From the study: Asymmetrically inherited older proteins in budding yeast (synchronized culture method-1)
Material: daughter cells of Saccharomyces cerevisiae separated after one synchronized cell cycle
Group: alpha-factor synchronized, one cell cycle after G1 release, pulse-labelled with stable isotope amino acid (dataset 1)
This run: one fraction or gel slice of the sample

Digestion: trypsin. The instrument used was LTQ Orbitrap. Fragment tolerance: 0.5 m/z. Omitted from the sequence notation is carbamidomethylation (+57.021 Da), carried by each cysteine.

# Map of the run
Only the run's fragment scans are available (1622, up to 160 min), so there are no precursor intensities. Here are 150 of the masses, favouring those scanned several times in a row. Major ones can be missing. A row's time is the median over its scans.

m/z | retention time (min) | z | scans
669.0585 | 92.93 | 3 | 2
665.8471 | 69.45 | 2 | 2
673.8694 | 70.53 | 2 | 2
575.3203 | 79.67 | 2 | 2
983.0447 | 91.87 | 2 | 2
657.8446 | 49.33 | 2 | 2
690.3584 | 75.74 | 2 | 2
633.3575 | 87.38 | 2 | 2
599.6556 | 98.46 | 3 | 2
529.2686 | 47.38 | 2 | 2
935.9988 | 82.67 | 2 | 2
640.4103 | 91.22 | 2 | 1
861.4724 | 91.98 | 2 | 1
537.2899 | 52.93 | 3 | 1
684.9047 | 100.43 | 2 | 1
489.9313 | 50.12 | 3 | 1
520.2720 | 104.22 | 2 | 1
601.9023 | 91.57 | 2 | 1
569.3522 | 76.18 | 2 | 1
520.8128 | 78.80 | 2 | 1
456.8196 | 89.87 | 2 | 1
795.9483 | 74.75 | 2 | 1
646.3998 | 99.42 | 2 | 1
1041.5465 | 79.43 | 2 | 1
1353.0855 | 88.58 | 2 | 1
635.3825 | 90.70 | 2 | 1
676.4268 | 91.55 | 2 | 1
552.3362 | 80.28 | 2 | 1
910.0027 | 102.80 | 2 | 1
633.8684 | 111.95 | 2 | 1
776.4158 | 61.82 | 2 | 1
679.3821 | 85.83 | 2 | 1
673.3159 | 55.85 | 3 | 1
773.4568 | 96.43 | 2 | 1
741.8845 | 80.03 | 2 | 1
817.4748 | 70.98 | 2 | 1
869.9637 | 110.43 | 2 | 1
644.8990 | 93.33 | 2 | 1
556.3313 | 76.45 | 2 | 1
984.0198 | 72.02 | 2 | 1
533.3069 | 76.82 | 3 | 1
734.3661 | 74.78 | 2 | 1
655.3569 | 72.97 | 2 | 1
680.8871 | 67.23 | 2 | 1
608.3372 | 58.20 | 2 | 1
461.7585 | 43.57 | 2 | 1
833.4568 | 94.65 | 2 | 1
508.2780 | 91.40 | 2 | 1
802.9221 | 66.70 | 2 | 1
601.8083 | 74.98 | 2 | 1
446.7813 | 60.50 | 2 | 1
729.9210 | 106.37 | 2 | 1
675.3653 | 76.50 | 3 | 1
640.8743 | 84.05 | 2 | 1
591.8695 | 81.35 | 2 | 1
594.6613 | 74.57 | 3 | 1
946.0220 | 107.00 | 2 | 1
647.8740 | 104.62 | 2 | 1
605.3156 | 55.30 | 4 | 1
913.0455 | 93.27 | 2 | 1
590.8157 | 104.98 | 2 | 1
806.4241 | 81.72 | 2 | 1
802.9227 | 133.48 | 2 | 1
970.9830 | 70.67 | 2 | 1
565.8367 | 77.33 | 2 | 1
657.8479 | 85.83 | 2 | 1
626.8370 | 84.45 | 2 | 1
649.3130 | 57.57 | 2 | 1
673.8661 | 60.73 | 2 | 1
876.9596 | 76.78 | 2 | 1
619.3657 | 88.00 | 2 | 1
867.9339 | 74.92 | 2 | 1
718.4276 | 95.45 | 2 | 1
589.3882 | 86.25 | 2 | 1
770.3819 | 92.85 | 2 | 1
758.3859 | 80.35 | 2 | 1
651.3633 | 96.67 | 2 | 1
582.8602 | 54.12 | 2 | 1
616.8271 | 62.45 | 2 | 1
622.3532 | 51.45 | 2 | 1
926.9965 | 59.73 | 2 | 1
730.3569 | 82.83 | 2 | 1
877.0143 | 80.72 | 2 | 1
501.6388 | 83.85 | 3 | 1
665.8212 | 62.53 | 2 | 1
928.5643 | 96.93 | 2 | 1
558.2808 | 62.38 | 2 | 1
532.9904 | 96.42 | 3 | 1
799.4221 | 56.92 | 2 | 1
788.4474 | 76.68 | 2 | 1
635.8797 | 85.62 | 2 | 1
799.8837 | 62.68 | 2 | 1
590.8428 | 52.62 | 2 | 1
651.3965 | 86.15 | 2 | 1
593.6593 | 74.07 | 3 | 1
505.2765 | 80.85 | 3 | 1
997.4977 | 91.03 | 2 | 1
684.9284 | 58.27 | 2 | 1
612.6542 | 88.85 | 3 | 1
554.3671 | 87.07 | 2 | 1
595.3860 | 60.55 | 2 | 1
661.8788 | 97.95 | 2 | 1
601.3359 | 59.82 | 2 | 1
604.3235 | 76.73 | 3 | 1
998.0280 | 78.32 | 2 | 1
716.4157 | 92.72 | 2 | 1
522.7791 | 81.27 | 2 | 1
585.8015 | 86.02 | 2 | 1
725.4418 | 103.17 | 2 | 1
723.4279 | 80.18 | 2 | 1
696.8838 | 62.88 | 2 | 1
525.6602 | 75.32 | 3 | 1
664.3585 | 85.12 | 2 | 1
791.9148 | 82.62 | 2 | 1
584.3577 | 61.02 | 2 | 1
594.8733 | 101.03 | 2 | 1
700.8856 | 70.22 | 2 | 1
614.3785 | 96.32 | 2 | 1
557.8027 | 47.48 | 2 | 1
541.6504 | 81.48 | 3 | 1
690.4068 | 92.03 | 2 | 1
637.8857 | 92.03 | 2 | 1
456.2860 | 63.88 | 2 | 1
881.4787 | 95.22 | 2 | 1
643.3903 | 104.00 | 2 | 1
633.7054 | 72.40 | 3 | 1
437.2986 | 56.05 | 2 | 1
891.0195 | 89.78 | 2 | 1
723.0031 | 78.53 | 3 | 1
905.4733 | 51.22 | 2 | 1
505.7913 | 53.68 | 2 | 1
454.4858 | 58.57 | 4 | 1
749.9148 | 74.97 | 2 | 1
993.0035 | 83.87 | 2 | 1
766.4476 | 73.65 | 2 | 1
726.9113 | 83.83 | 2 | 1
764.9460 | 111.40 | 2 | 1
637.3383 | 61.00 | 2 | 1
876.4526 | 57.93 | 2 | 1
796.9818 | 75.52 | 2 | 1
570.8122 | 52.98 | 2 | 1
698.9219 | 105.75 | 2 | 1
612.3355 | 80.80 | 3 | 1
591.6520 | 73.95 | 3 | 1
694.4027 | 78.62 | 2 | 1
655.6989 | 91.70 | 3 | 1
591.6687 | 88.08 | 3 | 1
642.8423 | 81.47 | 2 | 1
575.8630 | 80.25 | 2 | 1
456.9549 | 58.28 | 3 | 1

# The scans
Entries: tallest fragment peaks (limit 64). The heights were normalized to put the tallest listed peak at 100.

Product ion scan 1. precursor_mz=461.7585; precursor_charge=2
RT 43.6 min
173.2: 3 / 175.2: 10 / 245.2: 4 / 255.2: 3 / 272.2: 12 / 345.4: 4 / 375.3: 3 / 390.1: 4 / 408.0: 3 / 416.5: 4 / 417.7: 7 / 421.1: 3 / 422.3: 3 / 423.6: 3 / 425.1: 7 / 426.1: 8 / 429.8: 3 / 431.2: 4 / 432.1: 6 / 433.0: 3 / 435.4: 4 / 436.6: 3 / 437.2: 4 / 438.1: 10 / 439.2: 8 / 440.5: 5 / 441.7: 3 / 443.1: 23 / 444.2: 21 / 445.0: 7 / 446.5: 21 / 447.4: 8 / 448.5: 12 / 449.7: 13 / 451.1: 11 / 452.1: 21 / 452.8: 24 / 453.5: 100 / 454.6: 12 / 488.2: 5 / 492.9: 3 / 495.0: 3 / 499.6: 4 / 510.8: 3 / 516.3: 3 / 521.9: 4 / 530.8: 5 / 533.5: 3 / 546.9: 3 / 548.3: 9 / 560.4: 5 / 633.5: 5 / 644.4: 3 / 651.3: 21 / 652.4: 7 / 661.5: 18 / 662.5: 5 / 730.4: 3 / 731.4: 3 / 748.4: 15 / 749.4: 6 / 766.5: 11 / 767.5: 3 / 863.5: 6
Top candidate: RDYIISR (99%)
Annotation: 175.2 (y(1)), 245.2 (y(2)-17), 255.2 (b(2)-17), 272.2 (b(2)), 375.3 (y(3)), 452.8 (parent-18^2), 548.3 (b(4)), 644.4 (b(5)-17), 651.3 (y(5)), 652.4 (y(5) iso1), 661.5 (b(5)), 662.5 (b(5) iso1), 730.4 (b(6)-18), 748.4 (b(6)), 766.5 (y(6)), 767.5 (y(6) iso1)

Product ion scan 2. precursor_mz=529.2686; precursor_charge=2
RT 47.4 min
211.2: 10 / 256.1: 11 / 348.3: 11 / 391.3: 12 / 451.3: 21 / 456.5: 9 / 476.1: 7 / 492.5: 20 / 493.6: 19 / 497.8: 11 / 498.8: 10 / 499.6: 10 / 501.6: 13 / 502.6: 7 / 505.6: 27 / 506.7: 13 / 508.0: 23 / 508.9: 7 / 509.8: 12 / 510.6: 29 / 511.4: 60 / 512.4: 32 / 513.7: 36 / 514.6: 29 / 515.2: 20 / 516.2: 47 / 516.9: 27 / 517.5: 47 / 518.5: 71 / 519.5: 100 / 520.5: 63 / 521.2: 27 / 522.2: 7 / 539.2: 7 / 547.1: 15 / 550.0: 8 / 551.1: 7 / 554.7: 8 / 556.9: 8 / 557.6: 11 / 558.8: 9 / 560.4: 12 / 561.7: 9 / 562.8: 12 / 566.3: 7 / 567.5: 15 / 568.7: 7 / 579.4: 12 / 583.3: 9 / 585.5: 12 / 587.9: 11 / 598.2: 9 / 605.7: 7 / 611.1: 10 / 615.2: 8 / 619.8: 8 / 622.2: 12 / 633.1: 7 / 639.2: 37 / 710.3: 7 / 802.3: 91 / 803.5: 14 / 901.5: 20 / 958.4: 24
Top candidate: VGVYQYSNK (99%)
Annotation: 256.1 (b(3)), 348.3 (y(3)), 451.3 (y(7)^2), 511.4 (y(4)), 547.1 (b(5)), 622.2 (y(5)-17), 639.2 (y(5)), 710.3 (b(6)), 802.3 (y(6)), 803.5 (y(6) iso1), 901.5 (y(7)), 958.4 (y(8))

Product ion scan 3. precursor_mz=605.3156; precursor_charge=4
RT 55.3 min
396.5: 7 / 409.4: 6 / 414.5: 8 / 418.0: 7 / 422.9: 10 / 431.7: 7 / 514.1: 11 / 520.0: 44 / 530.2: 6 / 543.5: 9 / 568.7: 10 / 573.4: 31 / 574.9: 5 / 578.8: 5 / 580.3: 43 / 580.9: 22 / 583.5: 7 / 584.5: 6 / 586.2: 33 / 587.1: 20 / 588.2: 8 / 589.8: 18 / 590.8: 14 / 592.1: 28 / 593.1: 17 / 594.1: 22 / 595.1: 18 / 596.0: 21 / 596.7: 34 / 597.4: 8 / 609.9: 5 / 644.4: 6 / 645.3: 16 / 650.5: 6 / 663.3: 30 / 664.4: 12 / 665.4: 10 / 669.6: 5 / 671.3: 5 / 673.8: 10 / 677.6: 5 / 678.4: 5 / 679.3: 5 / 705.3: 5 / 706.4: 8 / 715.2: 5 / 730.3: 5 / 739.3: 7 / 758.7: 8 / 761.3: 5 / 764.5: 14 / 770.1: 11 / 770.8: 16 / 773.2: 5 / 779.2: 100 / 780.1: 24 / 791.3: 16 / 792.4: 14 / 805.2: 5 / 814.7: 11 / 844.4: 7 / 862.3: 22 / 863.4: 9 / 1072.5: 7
Top candidate: ERDFDQAPLKPNQSSYKPIGK (99%)
Annotation: 520.0 (y(14)^3), 530.2 (b(4)-18), 586.2 (y(16)^3), 609.9 (y(11)^2), 645.3 (b(5)-18), 663.3 (b(5)), 664.4 (b(5) iso1), 673.8 (y(12)^2), 705.3 (y(6)), 706.4 (b(12)^2), 730.3 (y(13)^2), 770.8 (b(13)^2 or y(14)-17^2), 773.2 (b(6)-18), 779.2 (y(14)^2), 791.3 (b(6)), 814.7 (y(15)^2), 844.4 (b(7)-18), 862.3 (b(7)), 863.4 (b(7) iso1), 1072.5 (b(9))

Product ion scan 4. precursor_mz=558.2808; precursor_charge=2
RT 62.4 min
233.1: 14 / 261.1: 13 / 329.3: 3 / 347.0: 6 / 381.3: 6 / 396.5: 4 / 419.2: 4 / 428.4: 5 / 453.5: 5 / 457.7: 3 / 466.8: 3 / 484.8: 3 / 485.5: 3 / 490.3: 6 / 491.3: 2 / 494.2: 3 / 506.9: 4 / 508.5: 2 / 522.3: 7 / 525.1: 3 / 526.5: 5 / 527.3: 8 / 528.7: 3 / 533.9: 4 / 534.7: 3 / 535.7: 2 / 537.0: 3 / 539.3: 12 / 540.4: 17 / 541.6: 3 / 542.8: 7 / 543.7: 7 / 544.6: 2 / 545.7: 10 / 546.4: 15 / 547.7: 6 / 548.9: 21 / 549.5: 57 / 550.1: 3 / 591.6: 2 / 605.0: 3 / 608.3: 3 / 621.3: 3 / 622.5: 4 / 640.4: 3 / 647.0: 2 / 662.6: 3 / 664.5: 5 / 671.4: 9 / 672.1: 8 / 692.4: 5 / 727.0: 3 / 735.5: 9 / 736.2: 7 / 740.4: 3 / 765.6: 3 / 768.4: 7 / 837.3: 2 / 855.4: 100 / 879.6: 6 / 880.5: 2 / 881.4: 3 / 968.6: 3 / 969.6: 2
Top candidate: FLSCNLYAK (99%)
Annotation: 233.1 (a(2)), 261.1 (b(2)), 381.3 (y(3)), 490.3 (b(4)-18), 491.3 (b(4)-18 iso1), 549.5 (parent-18^2), 608.3 (y(5)), 735.5 (b(6)), 768.4 (y(6)), 855.4 (y(7)), 881.4 (b(7)-17), 968.6 (y(8))

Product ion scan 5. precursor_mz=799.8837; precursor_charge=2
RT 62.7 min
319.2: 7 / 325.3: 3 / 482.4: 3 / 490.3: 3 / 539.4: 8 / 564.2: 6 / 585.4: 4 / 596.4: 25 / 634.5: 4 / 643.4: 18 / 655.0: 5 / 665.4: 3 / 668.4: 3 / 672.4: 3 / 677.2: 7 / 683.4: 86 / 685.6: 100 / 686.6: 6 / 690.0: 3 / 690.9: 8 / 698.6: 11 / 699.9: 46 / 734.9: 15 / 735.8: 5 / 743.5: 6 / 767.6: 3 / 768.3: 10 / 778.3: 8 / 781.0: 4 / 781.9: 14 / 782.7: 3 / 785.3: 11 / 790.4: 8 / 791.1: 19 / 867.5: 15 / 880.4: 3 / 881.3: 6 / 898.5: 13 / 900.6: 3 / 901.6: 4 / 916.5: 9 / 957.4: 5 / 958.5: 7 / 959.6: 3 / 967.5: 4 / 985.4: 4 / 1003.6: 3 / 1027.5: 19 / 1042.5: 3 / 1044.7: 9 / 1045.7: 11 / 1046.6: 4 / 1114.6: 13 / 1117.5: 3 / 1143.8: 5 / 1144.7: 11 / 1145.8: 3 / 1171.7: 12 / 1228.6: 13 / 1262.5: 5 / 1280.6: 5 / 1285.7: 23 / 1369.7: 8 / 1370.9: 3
Top candidate: ISIGGGSCAISGGYGSR (99%)
Annotation: 319.2 (y(3)), 482.4 (y(4)), 539.4 (y(5)), 596.4 (y(6)), 643.4 (y(14)^2), 665.4 (y(7)-18), 683.4 (y(7)), 699.9 (y(15)^2), 743.5 (y(16)^2), 791.1 (parent-18^2), 867.5 (y(9)), 898.5 (b(10)-18), 916.5 (b(10)), 1003.6 (b(11)), 1027.5 (y(10)), 1042.5 (b(12)-18), 1114.6 (y(11)), 1117.5 (b(13)), 1171.7 (y(12)), 1228.6 (y(13)), 1280.6 (b(14)), 1285.7 (y(14))

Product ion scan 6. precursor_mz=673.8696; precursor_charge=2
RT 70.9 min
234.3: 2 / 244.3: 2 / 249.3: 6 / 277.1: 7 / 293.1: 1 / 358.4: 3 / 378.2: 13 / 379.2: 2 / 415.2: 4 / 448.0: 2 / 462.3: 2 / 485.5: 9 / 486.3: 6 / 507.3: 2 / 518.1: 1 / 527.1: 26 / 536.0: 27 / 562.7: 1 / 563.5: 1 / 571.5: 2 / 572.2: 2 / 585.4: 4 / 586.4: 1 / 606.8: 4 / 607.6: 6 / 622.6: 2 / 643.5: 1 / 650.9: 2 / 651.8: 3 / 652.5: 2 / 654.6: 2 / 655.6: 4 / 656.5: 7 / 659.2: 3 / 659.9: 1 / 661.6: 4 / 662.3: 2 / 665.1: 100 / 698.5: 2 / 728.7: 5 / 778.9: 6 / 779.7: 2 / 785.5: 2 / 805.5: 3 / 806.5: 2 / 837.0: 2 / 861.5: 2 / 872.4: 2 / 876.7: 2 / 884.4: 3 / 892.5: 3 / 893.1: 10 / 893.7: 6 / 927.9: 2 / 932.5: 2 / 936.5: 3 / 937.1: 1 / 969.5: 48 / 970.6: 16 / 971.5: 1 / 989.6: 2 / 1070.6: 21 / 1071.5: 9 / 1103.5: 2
Top candidate: YLTPSSLVAGNPK (99%)
Annotation: 249.3 (a(2)), 277.1 (b(2)), 358.4 (y(3)), 378.2 (b(3)), 379.2 (b(3) iso1), 415.2 (y(4)), 485.5 (y(10)^2), 486.3 (y(5)), 536.0 (y(11)^2), 585.4 (y(6)), 586.4 (y(6) iso1), 665.1 (parent-18^2), 861.5 (b(8)), 872.4 (y(9)), 932.5 (b(9)), 969.5 (y(10)), 970.6 (y(10) iso1), 1070.6 (y(11)), 1071.5 (y(11) iso1), 1103.5 (b(11))

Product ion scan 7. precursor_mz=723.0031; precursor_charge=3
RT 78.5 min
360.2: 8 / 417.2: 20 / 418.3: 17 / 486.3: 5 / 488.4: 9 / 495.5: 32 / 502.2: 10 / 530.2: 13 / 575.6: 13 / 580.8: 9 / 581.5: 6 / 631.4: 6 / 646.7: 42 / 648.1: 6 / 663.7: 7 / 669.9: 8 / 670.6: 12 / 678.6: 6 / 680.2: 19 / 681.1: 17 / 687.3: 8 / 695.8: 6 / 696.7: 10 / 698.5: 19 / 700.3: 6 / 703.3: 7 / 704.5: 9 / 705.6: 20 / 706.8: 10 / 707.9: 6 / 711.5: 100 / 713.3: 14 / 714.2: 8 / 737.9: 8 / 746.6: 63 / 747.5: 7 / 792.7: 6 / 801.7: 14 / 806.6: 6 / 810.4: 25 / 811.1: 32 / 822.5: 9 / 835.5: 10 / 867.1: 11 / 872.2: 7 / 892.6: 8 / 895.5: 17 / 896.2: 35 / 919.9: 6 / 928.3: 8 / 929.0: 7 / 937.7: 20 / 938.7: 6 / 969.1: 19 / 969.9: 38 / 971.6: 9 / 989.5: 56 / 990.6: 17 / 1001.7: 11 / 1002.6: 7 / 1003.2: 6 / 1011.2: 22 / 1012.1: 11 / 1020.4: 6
Top candidate: ETFGLKPMNCPGHCLMFK (99%)
Annotation: 360.2 (b(3)-18), 417.2 (b(4)-18), 495.5 (y(8)^2), 530.2 (b(5)-18), 575.6 (y(9)^2), 580.8 (b(10)-18^2), 646.7 (y(16)^3), 680.2 (y(17)^3 or y(5)-18), 746.6 (y(12)^2), 810.4 (y(13)^2), 835.5 (y(6)), 867.1 (y(14)^2), 892.6 (y(7)), 895.5 (y(15)^2), 937.7 (b(16)^2), 969.1 (y(16)^2), 989.5 (y(8)), 990.6 (y(8) iso1)

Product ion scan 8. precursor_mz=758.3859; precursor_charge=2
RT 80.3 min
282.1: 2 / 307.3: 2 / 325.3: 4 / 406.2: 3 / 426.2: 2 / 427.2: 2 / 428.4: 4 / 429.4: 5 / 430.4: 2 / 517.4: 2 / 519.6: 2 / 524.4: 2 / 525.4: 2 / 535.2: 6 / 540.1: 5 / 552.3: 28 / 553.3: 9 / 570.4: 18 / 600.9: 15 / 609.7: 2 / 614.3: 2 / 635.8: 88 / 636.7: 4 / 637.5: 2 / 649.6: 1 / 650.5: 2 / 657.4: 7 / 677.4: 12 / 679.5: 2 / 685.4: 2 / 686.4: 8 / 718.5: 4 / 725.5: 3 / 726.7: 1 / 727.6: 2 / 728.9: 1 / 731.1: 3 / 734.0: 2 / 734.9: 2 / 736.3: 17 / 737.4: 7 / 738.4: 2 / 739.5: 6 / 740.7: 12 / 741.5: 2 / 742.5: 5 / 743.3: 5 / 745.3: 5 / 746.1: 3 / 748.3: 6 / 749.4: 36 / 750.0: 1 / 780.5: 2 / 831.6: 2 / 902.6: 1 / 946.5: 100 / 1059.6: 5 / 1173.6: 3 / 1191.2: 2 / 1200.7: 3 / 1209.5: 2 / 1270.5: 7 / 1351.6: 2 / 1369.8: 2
Top candidate: SGTPNIPIGCIVCK (99%)
Annotation: 307.3 (y(2)), 325.3 (b(4)-18), 406.2 (y(3)), 552.3 (b(6)-18), 570.4 (b(6)), 635.8 (y(11)^2), 677.4 (y(12)-18^2), 686.4 (y(12)^2), 736.3 (y(6)), 737.4 (y(6) iso1), 749.4 (parent-18^2), 780.5 (b(8)), 946.5 (y(8)), 1059.6 (y(9)), 1173.6 (y(10)), 1209.5 (b(12)), 1270.5 (y(11)), 1351.6 (b(13)-18)

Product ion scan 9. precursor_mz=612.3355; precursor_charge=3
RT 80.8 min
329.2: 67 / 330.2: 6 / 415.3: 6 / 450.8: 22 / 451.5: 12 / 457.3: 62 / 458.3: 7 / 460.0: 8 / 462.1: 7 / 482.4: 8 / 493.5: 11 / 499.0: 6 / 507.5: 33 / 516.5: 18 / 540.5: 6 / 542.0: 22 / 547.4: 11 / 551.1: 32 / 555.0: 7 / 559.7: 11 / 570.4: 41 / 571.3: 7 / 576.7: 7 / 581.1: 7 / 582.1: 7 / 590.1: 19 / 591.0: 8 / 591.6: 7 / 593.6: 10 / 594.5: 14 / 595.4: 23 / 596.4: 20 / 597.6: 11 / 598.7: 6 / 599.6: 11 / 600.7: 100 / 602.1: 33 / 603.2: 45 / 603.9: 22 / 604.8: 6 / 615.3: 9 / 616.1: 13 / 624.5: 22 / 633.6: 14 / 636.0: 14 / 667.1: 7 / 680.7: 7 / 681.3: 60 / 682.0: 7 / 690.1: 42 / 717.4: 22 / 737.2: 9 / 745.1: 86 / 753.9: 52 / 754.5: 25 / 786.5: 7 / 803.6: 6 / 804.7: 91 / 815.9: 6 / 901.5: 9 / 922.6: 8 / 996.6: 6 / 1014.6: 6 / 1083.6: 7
Top candidate: QVVTHPANALSFLQPGR (99%)
Annotation: 329.2 (y(3)), 415.3 (b(8)-18^2), 457.3 (y(4)), 458.3 (y(4) iso1), 507.5 (b(10)-18^2), 516.5 (b(10)^2), 559.7 (b(11)^2), 570.4 (y(5)), 571.3 (y(5) iso1), 624.5 (b(12)-18^2), 633.6 (b(12)^2), 636.0 (y(12)^2), 690.1 (b(13)^2), 717.4 (y(6)), 745.1 (b(14)-18^2), 753.9 (b(14)^2), 786.5 (y(7)-18), 804.7 (y(15)^2), 901.5 (b(9)-17)

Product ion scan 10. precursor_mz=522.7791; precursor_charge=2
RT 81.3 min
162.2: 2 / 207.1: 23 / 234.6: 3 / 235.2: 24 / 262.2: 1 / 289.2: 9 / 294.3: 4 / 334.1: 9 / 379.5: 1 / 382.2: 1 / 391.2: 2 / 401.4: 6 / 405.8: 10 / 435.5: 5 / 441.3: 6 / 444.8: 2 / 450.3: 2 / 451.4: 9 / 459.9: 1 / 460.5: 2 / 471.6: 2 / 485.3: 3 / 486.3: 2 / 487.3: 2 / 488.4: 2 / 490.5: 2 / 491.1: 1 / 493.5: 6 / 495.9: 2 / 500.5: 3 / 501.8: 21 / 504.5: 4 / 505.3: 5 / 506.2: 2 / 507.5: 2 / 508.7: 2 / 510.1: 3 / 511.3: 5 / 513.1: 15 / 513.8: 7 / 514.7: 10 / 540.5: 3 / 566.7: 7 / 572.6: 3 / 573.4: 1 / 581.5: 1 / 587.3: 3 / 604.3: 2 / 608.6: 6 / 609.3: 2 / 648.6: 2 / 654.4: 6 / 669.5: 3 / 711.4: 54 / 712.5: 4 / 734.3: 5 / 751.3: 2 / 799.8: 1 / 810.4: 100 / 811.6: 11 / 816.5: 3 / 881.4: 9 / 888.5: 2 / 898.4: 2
Top candidate: YAVGNVFFK (99%)
Annotation: 207.1 (a(2)), 235.2 (b(2)), 294.3 (y(2)), 334.1 (b(3)), 405.8 (y(7)^2), 441.3 (y(3)), 488.4 (b(5)-17), 505.3 (b(5)), 506.2 (b(5) iso1), 513.8 (parent-18^2), 514.7 (parent-17^2), 540.5 (y(4)), 587.3 (b(6)-17), 654.4 (y(5)), 711.4 (y(6)), 712.5 (y(6) iso1), 734.3 (b(7)-17), 810.4 (y(7)), 811.6 (y(7) iso1), 881.4 (y(8) or b(8)-17), 898.4 (b(8))

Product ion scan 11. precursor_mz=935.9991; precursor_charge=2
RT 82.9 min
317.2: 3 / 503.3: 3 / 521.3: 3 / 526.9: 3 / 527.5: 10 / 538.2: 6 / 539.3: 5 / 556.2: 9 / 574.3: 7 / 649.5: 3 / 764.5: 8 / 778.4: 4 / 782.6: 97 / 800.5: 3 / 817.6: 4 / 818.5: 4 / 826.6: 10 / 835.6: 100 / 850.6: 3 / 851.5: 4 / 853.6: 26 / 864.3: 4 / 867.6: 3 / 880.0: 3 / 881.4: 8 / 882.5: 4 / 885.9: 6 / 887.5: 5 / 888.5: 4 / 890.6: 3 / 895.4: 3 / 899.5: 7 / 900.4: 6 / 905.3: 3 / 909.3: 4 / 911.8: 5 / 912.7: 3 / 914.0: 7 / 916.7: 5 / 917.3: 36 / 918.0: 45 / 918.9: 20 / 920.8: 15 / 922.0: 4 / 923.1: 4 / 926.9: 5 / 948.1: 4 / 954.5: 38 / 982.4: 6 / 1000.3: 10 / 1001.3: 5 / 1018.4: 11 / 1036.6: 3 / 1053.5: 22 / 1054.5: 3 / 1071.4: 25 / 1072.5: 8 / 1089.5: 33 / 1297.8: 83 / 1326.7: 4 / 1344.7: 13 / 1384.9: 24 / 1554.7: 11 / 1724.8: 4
Top candidate: SNPSTSPFVTAPGTPIGIK (99%)
Annotation: 317.2 (y(3)), 527.5 (y(5) or y(11)^2), 556.2 (b(6)-18), 574.3 (b(6)), 649.5 (y(13)^2), 764.5 (y(8)-18), 782.6 (y(8)), 800.5 (b(8)-18), 818.5 (b(8)), 826.6 (y(17)-18^2), 835.6 (y(17)^2), 853.6 (y(9)), 899.5 (b(9)-18), 917.3 (b(9)), 926.9 (parent-18^2), 954.5 (y(10)), 1000.3 (b(10)-18), 1001.3 (b(10)-18 iso1), 1018.4 (b(10)), 1036.6 (y(11)-17), 1053.5 (y(11)), 1054.5 (y(11) iso1), 1071.4 (b(11)-18), 1089.5 (b(11)), 1297.8 (y(13)), 1326.7 (b(14)-18), 1344.7 (b(14)), 1384.9 (y(14)), 1554.7 (b(16)), 1724.8 (b(18))

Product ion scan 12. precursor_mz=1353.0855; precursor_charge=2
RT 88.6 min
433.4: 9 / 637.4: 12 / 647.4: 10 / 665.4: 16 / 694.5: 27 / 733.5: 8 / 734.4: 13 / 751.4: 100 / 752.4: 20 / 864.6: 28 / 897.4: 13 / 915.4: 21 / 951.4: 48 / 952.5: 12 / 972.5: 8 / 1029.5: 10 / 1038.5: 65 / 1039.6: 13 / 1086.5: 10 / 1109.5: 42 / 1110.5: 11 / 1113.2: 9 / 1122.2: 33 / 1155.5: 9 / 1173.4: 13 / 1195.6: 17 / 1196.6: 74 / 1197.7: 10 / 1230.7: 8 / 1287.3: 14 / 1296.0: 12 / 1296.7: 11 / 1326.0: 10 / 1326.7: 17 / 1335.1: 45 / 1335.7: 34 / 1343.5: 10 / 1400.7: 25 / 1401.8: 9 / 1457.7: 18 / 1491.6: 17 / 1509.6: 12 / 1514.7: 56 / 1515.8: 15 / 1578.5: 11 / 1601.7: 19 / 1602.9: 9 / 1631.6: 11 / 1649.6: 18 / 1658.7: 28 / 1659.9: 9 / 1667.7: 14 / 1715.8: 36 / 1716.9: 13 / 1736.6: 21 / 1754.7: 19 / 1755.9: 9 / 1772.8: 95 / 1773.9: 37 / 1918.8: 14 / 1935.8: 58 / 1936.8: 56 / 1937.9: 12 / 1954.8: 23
Top candidate: GGGGSFGYSYGGGSGGGFSASSLGGGFGGGSR (99%)
Annotation: 433.4 (y(5)), 637.4 (y(7)), 665.4 (b(8)-18), 694.5 (y(8)), 751.4 (y(9)), 864.6 (y(10)), 915.4 (b(10)-18), 951.4 (y(11)), 952.5 (y(11) iso1), 972.5 (b(11)-18), 1029.5 (b(12)-18), 1038.5 (y(12)), 1039.6 (y(12) iso1), 1086.5 (b(13)-18), 1109.5 (y(13)), 1110.5 (y(13) iso1), 1122.2 (y(26)^2), 1173.4 (b(14)-18), 1195.6 (y(27)^2), 1196.6 (y(14)), 1197.7 (y(14) iso1), 1287.3 (y(30)-18^2 or b(16)-18), 1296.0 (y(30)^2), 1326.7 (y(15)-17), 1343.5 (y(15)), 1400.7 (y(16)), 1401.8 (y(16) iso1), 1457.7 (y(17)), 1491.6 (b(18)-18), 1509.6 (b(18)), 1514.7 (y(18)), 1515.8 (y(18) iso1), 1578.5 (b(19)-18), 1601.7 (y(19)), 1602.9 (y(19) iso1), 1649.6 (b(20)-18), 1658.7 (y(20)), 1659.9 (y(20) iso1), 1667.7 (b(20)), 1715.8 (y(21)), 1716.9 (y(21) iso1), 1736.6 (b(21)-18), 1754.7 (b(21)), 1755.9 (b(21) iso1), 1772.8 (y(22)), 1773.9 (y(22) iso1), 1918.8 (y(23)-17), 1935.8 (y(23)), 1936.8 (y(23) iso1), 1954.8 (b(23))

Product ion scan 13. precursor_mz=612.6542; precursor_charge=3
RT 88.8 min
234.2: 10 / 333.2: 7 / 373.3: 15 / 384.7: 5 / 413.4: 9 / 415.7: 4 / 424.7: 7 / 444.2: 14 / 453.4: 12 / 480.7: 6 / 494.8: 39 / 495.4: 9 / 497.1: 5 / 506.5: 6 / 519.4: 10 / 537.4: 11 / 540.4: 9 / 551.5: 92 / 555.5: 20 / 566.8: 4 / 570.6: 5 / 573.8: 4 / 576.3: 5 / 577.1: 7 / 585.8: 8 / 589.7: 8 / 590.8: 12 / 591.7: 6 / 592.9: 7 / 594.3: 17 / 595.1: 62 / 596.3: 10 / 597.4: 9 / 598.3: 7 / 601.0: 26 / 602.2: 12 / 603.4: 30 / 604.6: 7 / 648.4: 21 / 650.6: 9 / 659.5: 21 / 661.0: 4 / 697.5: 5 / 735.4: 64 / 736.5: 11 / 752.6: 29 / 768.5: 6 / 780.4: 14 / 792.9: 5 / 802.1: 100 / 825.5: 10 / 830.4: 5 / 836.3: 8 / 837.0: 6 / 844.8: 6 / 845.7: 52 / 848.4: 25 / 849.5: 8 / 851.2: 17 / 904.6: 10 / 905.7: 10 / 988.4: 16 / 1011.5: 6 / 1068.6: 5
Top candidate: RPVAICAGYLSEWVSK (99%)
Annotation: 234.2 (y(2)), 333.2 (y(3)), 384.7 (b(7)^2), 413.4 (b(8)^2), 424.7 (y(7)^2), 494.8 (b(9)^2), 506.5 (y(8)^2), 519.4 (y(4)), 537.4 (b(5)), 551.5 (b(10)^2), 585.8 (b(11)-18^2), 595.1 (b(11)^2), 648.4 (y(5)), 650.6 (y(11)^2 or b(12)-18^2), 659.5 (b(12)^2), 697.5 (b(6)), 735.4 (y(6)), 736.5 (y(6) iso1), 752.6 (b(13)^2), 768.5 (b(7)), 802.1 (b(14)^2), 825.5 (b(8)), 830.4 (y(7)-18), 845.7 (b(15)^2), 848.4 (y(7)), 849.5 (y(7) iso1), 988.4 (b(9)), 1011.5 (y(8)), 1068.6 (y(9))

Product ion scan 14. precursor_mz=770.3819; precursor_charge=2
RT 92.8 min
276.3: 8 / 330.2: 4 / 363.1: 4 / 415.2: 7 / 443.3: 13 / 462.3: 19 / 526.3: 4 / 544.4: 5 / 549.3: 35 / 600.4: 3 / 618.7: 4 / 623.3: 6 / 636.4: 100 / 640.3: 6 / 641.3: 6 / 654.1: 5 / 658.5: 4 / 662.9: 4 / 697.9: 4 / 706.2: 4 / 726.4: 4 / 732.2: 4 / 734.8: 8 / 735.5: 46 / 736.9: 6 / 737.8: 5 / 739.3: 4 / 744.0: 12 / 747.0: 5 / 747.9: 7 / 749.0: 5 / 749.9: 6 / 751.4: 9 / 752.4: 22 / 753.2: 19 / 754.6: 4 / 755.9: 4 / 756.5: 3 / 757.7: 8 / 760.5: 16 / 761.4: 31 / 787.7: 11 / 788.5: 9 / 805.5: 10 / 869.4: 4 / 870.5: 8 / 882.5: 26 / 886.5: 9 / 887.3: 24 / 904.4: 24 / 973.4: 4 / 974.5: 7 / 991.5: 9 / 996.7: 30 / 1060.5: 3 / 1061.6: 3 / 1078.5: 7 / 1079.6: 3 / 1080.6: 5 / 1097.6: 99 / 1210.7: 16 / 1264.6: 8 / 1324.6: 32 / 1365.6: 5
Top candidate: SQNITNFVSSWTR (99%)
Annotation: 276.3 (y(2)), 330.2 (b(3)), 415.2 (a(4)), 443.3 (b(4)), 462.3 (y(3)), 526.3 (b(5)-18), 544.4 (b(5)), 549.3 (y(4)), 636.4 (y(5)), 640.3 (b(6)-18), 658.5 (b(6)), 662.9 (y(11)^2), 735.5 (y(6)), 761.4 (parent-18^2), 805.5 (b(7)), 882.5 (y(7)), 886.5 (b(8)-18), 887.3 (b(8)-17), 904.4 (b(8)), 973.4 (b(9)-18), 974.5 (b(9)-17), 991.5 (b(9)), 996.7 (y(8)), 1060.5 (b(10)-18), 1078.5 (b(10)), 1080.6 (y(9)-17), 1097.6 (y(9)), 1210.7 (y(10)), 1264.6 (b(11)), 1324.6 (y(11)), 1365.6 (b(12))

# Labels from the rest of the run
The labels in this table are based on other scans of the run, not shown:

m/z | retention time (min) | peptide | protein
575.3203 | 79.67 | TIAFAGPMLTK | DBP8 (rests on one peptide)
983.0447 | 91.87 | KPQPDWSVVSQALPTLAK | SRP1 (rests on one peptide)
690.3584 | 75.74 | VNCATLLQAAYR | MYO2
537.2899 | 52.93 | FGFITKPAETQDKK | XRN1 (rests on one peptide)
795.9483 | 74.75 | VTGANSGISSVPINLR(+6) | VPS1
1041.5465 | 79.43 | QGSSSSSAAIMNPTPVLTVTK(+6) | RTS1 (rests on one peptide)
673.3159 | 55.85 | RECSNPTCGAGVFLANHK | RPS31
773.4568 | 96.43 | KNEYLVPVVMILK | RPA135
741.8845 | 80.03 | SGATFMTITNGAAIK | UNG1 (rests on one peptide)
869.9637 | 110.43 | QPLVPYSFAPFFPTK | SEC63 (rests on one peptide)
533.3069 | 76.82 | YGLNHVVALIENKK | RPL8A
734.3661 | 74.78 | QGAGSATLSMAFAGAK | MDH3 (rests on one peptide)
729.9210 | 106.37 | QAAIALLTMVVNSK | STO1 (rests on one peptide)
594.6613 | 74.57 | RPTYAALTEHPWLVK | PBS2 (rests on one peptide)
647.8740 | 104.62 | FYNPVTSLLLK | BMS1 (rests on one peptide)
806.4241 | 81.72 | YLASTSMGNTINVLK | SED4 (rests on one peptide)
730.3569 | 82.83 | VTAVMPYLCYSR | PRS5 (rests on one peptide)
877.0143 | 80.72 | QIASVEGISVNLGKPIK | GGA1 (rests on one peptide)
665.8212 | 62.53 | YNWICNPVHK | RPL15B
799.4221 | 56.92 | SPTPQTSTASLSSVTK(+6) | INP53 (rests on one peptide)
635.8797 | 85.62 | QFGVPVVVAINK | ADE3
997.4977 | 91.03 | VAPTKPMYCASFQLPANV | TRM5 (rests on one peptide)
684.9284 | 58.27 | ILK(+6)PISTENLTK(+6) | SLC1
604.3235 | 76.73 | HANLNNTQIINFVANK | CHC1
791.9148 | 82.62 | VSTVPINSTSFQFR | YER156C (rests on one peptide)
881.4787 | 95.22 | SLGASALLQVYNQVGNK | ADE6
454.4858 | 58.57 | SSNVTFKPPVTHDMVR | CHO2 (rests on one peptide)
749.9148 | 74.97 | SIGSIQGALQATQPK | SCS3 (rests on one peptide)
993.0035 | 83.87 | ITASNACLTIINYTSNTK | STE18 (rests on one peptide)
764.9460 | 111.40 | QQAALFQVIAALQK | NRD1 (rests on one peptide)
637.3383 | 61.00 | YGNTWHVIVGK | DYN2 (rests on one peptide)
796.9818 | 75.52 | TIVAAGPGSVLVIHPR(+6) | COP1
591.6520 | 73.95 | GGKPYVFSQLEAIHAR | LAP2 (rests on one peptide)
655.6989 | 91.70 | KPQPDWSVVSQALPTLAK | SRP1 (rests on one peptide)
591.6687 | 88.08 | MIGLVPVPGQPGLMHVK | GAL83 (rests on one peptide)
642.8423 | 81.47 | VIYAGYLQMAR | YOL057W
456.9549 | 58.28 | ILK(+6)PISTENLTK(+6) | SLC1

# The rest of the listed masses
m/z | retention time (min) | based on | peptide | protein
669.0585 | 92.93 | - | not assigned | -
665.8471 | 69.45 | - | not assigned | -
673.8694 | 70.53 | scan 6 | YLTPSSLVAGNPK | SAC6
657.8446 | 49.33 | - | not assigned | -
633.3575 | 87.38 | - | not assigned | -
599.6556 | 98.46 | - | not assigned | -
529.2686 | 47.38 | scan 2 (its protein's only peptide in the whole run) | VGVYQYSNK | PRS4 (or a close relative) (rests on one peptide)
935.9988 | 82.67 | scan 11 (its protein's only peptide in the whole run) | SNPSTSPFVTAPGTPIGIK | POL1 (rests on one peptide)
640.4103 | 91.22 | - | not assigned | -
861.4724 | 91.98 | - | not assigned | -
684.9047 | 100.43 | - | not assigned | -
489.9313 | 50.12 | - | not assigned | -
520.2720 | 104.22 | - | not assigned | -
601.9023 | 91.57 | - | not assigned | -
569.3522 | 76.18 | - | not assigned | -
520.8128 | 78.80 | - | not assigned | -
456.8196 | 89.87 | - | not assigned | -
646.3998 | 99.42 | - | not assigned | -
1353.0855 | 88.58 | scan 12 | GGGGSFGYSYGGGSGGGFSASSLGGGFGGGSR | KRT9 of Homo sapiens (or a close relative), a contaminant
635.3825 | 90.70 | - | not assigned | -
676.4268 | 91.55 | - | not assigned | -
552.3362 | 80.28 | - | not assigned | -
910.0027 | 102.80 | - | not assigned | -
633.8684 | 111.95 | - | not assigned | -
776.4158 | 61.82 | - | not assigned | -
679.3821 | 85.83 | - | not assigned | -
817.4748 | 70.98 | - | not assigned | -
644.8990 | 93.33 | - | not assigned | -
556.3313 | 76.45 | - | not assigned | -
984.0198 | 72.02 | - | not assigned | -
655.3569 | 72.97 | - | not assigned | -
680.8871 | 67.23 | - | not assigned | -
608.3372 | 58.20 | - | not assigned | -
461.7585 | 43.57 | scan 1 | RDYIISR | FAS1
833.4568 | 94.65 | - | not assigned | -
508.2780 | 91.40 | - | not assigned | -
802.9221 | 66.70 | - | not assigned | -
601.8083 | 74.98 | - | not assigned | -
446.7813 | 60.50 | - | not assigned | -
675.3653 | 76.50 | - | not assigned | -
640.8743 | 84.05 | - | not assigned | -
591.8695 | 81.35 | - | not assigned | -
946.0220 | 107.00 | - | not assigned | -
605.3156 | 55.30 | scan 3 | ERDFDQAPLKPNQSSYKPIGK | ABP1
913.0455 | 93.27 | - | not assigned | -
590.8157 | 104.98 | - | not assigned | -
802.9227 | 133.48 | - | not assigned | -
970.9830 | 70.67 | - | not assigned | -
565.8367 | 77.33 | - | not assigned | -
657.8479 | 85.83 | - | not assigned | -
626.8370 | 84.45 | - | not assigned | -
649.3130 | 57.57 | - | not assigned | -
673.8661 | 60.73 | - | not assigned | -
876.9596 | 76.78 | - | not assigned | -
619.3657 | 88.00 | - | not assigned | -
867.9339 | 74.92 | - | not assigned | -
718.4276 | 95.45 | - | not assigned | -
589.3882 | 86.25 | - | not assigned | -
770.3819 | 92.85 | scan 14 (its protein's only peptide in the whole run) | SQNITNFVSSWTR | TMA108 (rests on one peptide)
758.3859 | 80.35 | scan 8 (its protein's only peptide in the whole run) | SGTPNIPIGCIVCK | MAK3 (rests on one peptide)
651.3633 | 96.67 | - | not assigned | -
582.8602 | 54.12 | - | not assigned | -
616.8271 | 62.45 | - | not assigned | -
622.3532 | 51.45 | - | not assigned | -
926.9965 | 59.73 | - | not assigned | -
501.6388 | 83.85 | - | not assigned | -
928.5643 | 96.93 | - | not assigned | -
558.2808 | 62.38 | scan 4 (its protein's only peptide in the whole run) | FLSCNLYAK | SEC26 (rests on one peptide)
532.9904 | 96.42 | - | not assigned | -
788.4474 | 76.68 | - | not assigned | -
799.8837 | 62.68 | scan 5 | ISIGGGSCAISGGYGSR | KRT6B of Homo sapiens (or a close relative), a contaminant
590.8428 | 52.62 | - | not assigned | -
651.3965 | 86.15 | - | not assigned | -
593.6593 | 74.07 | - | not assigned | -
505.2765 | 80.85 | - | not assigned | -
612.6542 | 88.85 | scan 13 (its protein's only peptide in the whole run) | RPVAICAGYLSEWVSK | ERG26 (rests on one peptide)
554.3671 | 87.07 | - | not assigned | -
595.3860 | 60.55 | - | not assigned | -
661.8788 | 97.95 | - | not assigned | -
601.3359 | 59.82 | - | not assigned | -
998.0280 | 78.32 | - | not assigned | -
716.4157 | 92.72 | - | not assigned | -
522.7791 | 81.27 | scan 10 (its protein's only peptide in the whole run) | YAVGNVFFK | GLT1 (rests on one peptide)
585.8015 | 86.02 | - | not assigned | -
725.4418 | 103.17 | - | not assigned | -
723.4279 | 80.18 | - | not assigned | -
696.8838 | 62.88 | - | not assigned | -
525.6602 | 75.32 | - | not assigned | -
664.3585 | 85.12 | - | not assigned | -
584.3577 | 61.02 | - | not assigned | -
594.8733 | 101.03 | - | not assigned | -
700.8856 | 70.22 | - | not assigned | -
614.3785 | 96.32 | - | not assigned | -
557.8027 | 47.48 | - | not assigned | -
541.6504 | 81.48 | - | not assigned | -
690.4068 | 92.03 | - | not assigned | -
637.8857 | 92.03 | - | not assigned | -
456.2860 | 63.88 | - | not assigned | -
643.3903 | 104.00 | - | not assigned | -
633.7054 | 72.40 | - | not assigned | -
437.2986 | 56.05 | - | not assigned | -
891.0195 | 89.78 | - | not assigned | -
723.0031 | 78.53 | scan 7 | ETFGLKPMNCPGHCLMFK | THS1
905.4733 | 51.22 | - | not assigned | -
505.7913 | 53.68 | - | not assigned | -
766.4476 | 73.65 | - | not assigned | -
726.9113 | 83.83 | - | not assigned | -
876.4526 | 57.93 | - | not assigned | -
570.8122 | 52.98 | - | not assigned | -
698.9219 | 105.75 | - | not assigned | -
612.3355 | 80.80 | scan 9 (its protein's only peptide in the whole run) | QVVTHPANALSFLQPGR | MTR4 (rests on one peptide)
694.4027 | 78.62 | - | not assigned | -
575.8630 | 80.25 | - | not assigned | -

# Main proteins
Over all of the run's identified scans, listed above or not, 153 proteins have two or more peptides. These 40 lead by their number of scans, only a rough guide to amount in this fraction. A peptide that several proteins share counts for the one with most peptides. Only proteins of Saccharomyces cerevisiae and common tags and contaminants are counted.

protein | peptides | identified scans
Fructose-bisphosphate aldolase (FBA1, P14540) | 4 | 34
Alcohol dehydrogenase 1 (ADH1, P00330) | 2 | 23
Triosephosphate isomerase (TPI1, P00942) | 2 | 13
Keratin, type II cytoskeletal 1 (KRT1, P04264, Homo sapiens), a common contaminant | 8 | 9
Fatty acid synthase subunit alpha (FAS2, P19097) | 6 | 8
Large ribosomal subunit protein uL4A (RPL4A, P10664) | 4 | 8
Large ribosomal subunit protein uL11A (RPL12A, P0CX53) | 2 | 8
Acetyl-CoA carboxylase (ACC1, Q00955) | 6 | 7
Pentafunctional AROM polypeptide (ARO1, P08566) | 6 | 6
Fatty acid synthase subunit beta (FAS1, P07149) | 5 | 6
Isoleucine--tRNA ligase, cytoplasmic (ILS1, P09436) | 4 | 6
Enolase 2 (ENO2, P00925) | 2 | 6
Cell division control protein 48 (CDC48, P25694) | 5 | 5
Protein SCP160 (SCP160, P06105) | 5 | 5
ATP-dependent RNA helicase SUB2 (SUB2, Q07478) | 4 | 5
Elongation factor 3A (YEF3, P16521) | 4 | 5
Non-selective voltage-gated ion channel 1 (POR1, P04840) | 4 | 5
Large ribosomal subunit protein eL8A (RPL8A, P17076) | 3 | 5
Adenosylhomocysteinase (SAH1, P39954) | 3 | 5
Pyruvate decarboxylase isozyme 1 (PDC1, P06169) | 3 | 5
Glyceraldehyde-3-phosphate dehydrogenase 2 (TDH2, P00358) (or a close relative) | 2 | 5
DNA-directed RNA polymerase II subunit RPB2 (RPB2, P08518) | 4 | 4
Protein transport protein SEC23 (SEC23, P15303) | 4 | 4
Putative proline--tRNA ligase YHR020W (YHR020W, P38708) | 4 | 4
C-1-tetrahydrofolate synthase, cytoplasmic (ADE3, P07245) | 4 | 4
Eukaryotic translation initiation factor 3 subunit B (PRT1, P06103) | 4 | 4
5-methyltetrahydropteroyltriglutamate--homocysteine methyltransferase (MET6, P05694) | 4 | 4
Polyadenylate-binding protein, cytoplasmic and nuclear (PAB1, P04147) | 4 | 4
Small ribosomal subunit protein uS7 (RPS5, P26783) | 4 | 4
Magnesium-activated aldehyde dehydrogenase, cytosolic (ALD6, P54115) | 4 | 4
Cystathionine beta-synthase (CYS4, P32582) | 3 | 4
Oxysterol-binding protein homolog 4 (KES1, P35844) | 3 | 4
Transposon Ty1-DR6 Gag-Pol polyprotein (TY1B-DR6, P0C2I3) (or a close relative) | 3 | 4
Threonine--tRNA ligase, cytoplasmic (THS1, P04801) | 3 | 4
Fimbrin (SAC6, P32599) | 3 | 4
Pyruvate kinase 1 (CDC19, P00549) | 3 | 4
Hexokinase-2 (HXK2, P04807) | 3 | 4
D-2-hydroxyglutarate--pyruvate transhydrogenase DLD3 (DLD3, P39976) | 3 | 4
Nuclear GTP-binding protein NUG1 (NUG1, P40010) | 3 | 4
Eukaryotic translation initiation factor 2 subunit gamma (GCD11, P32481) | 3 | 4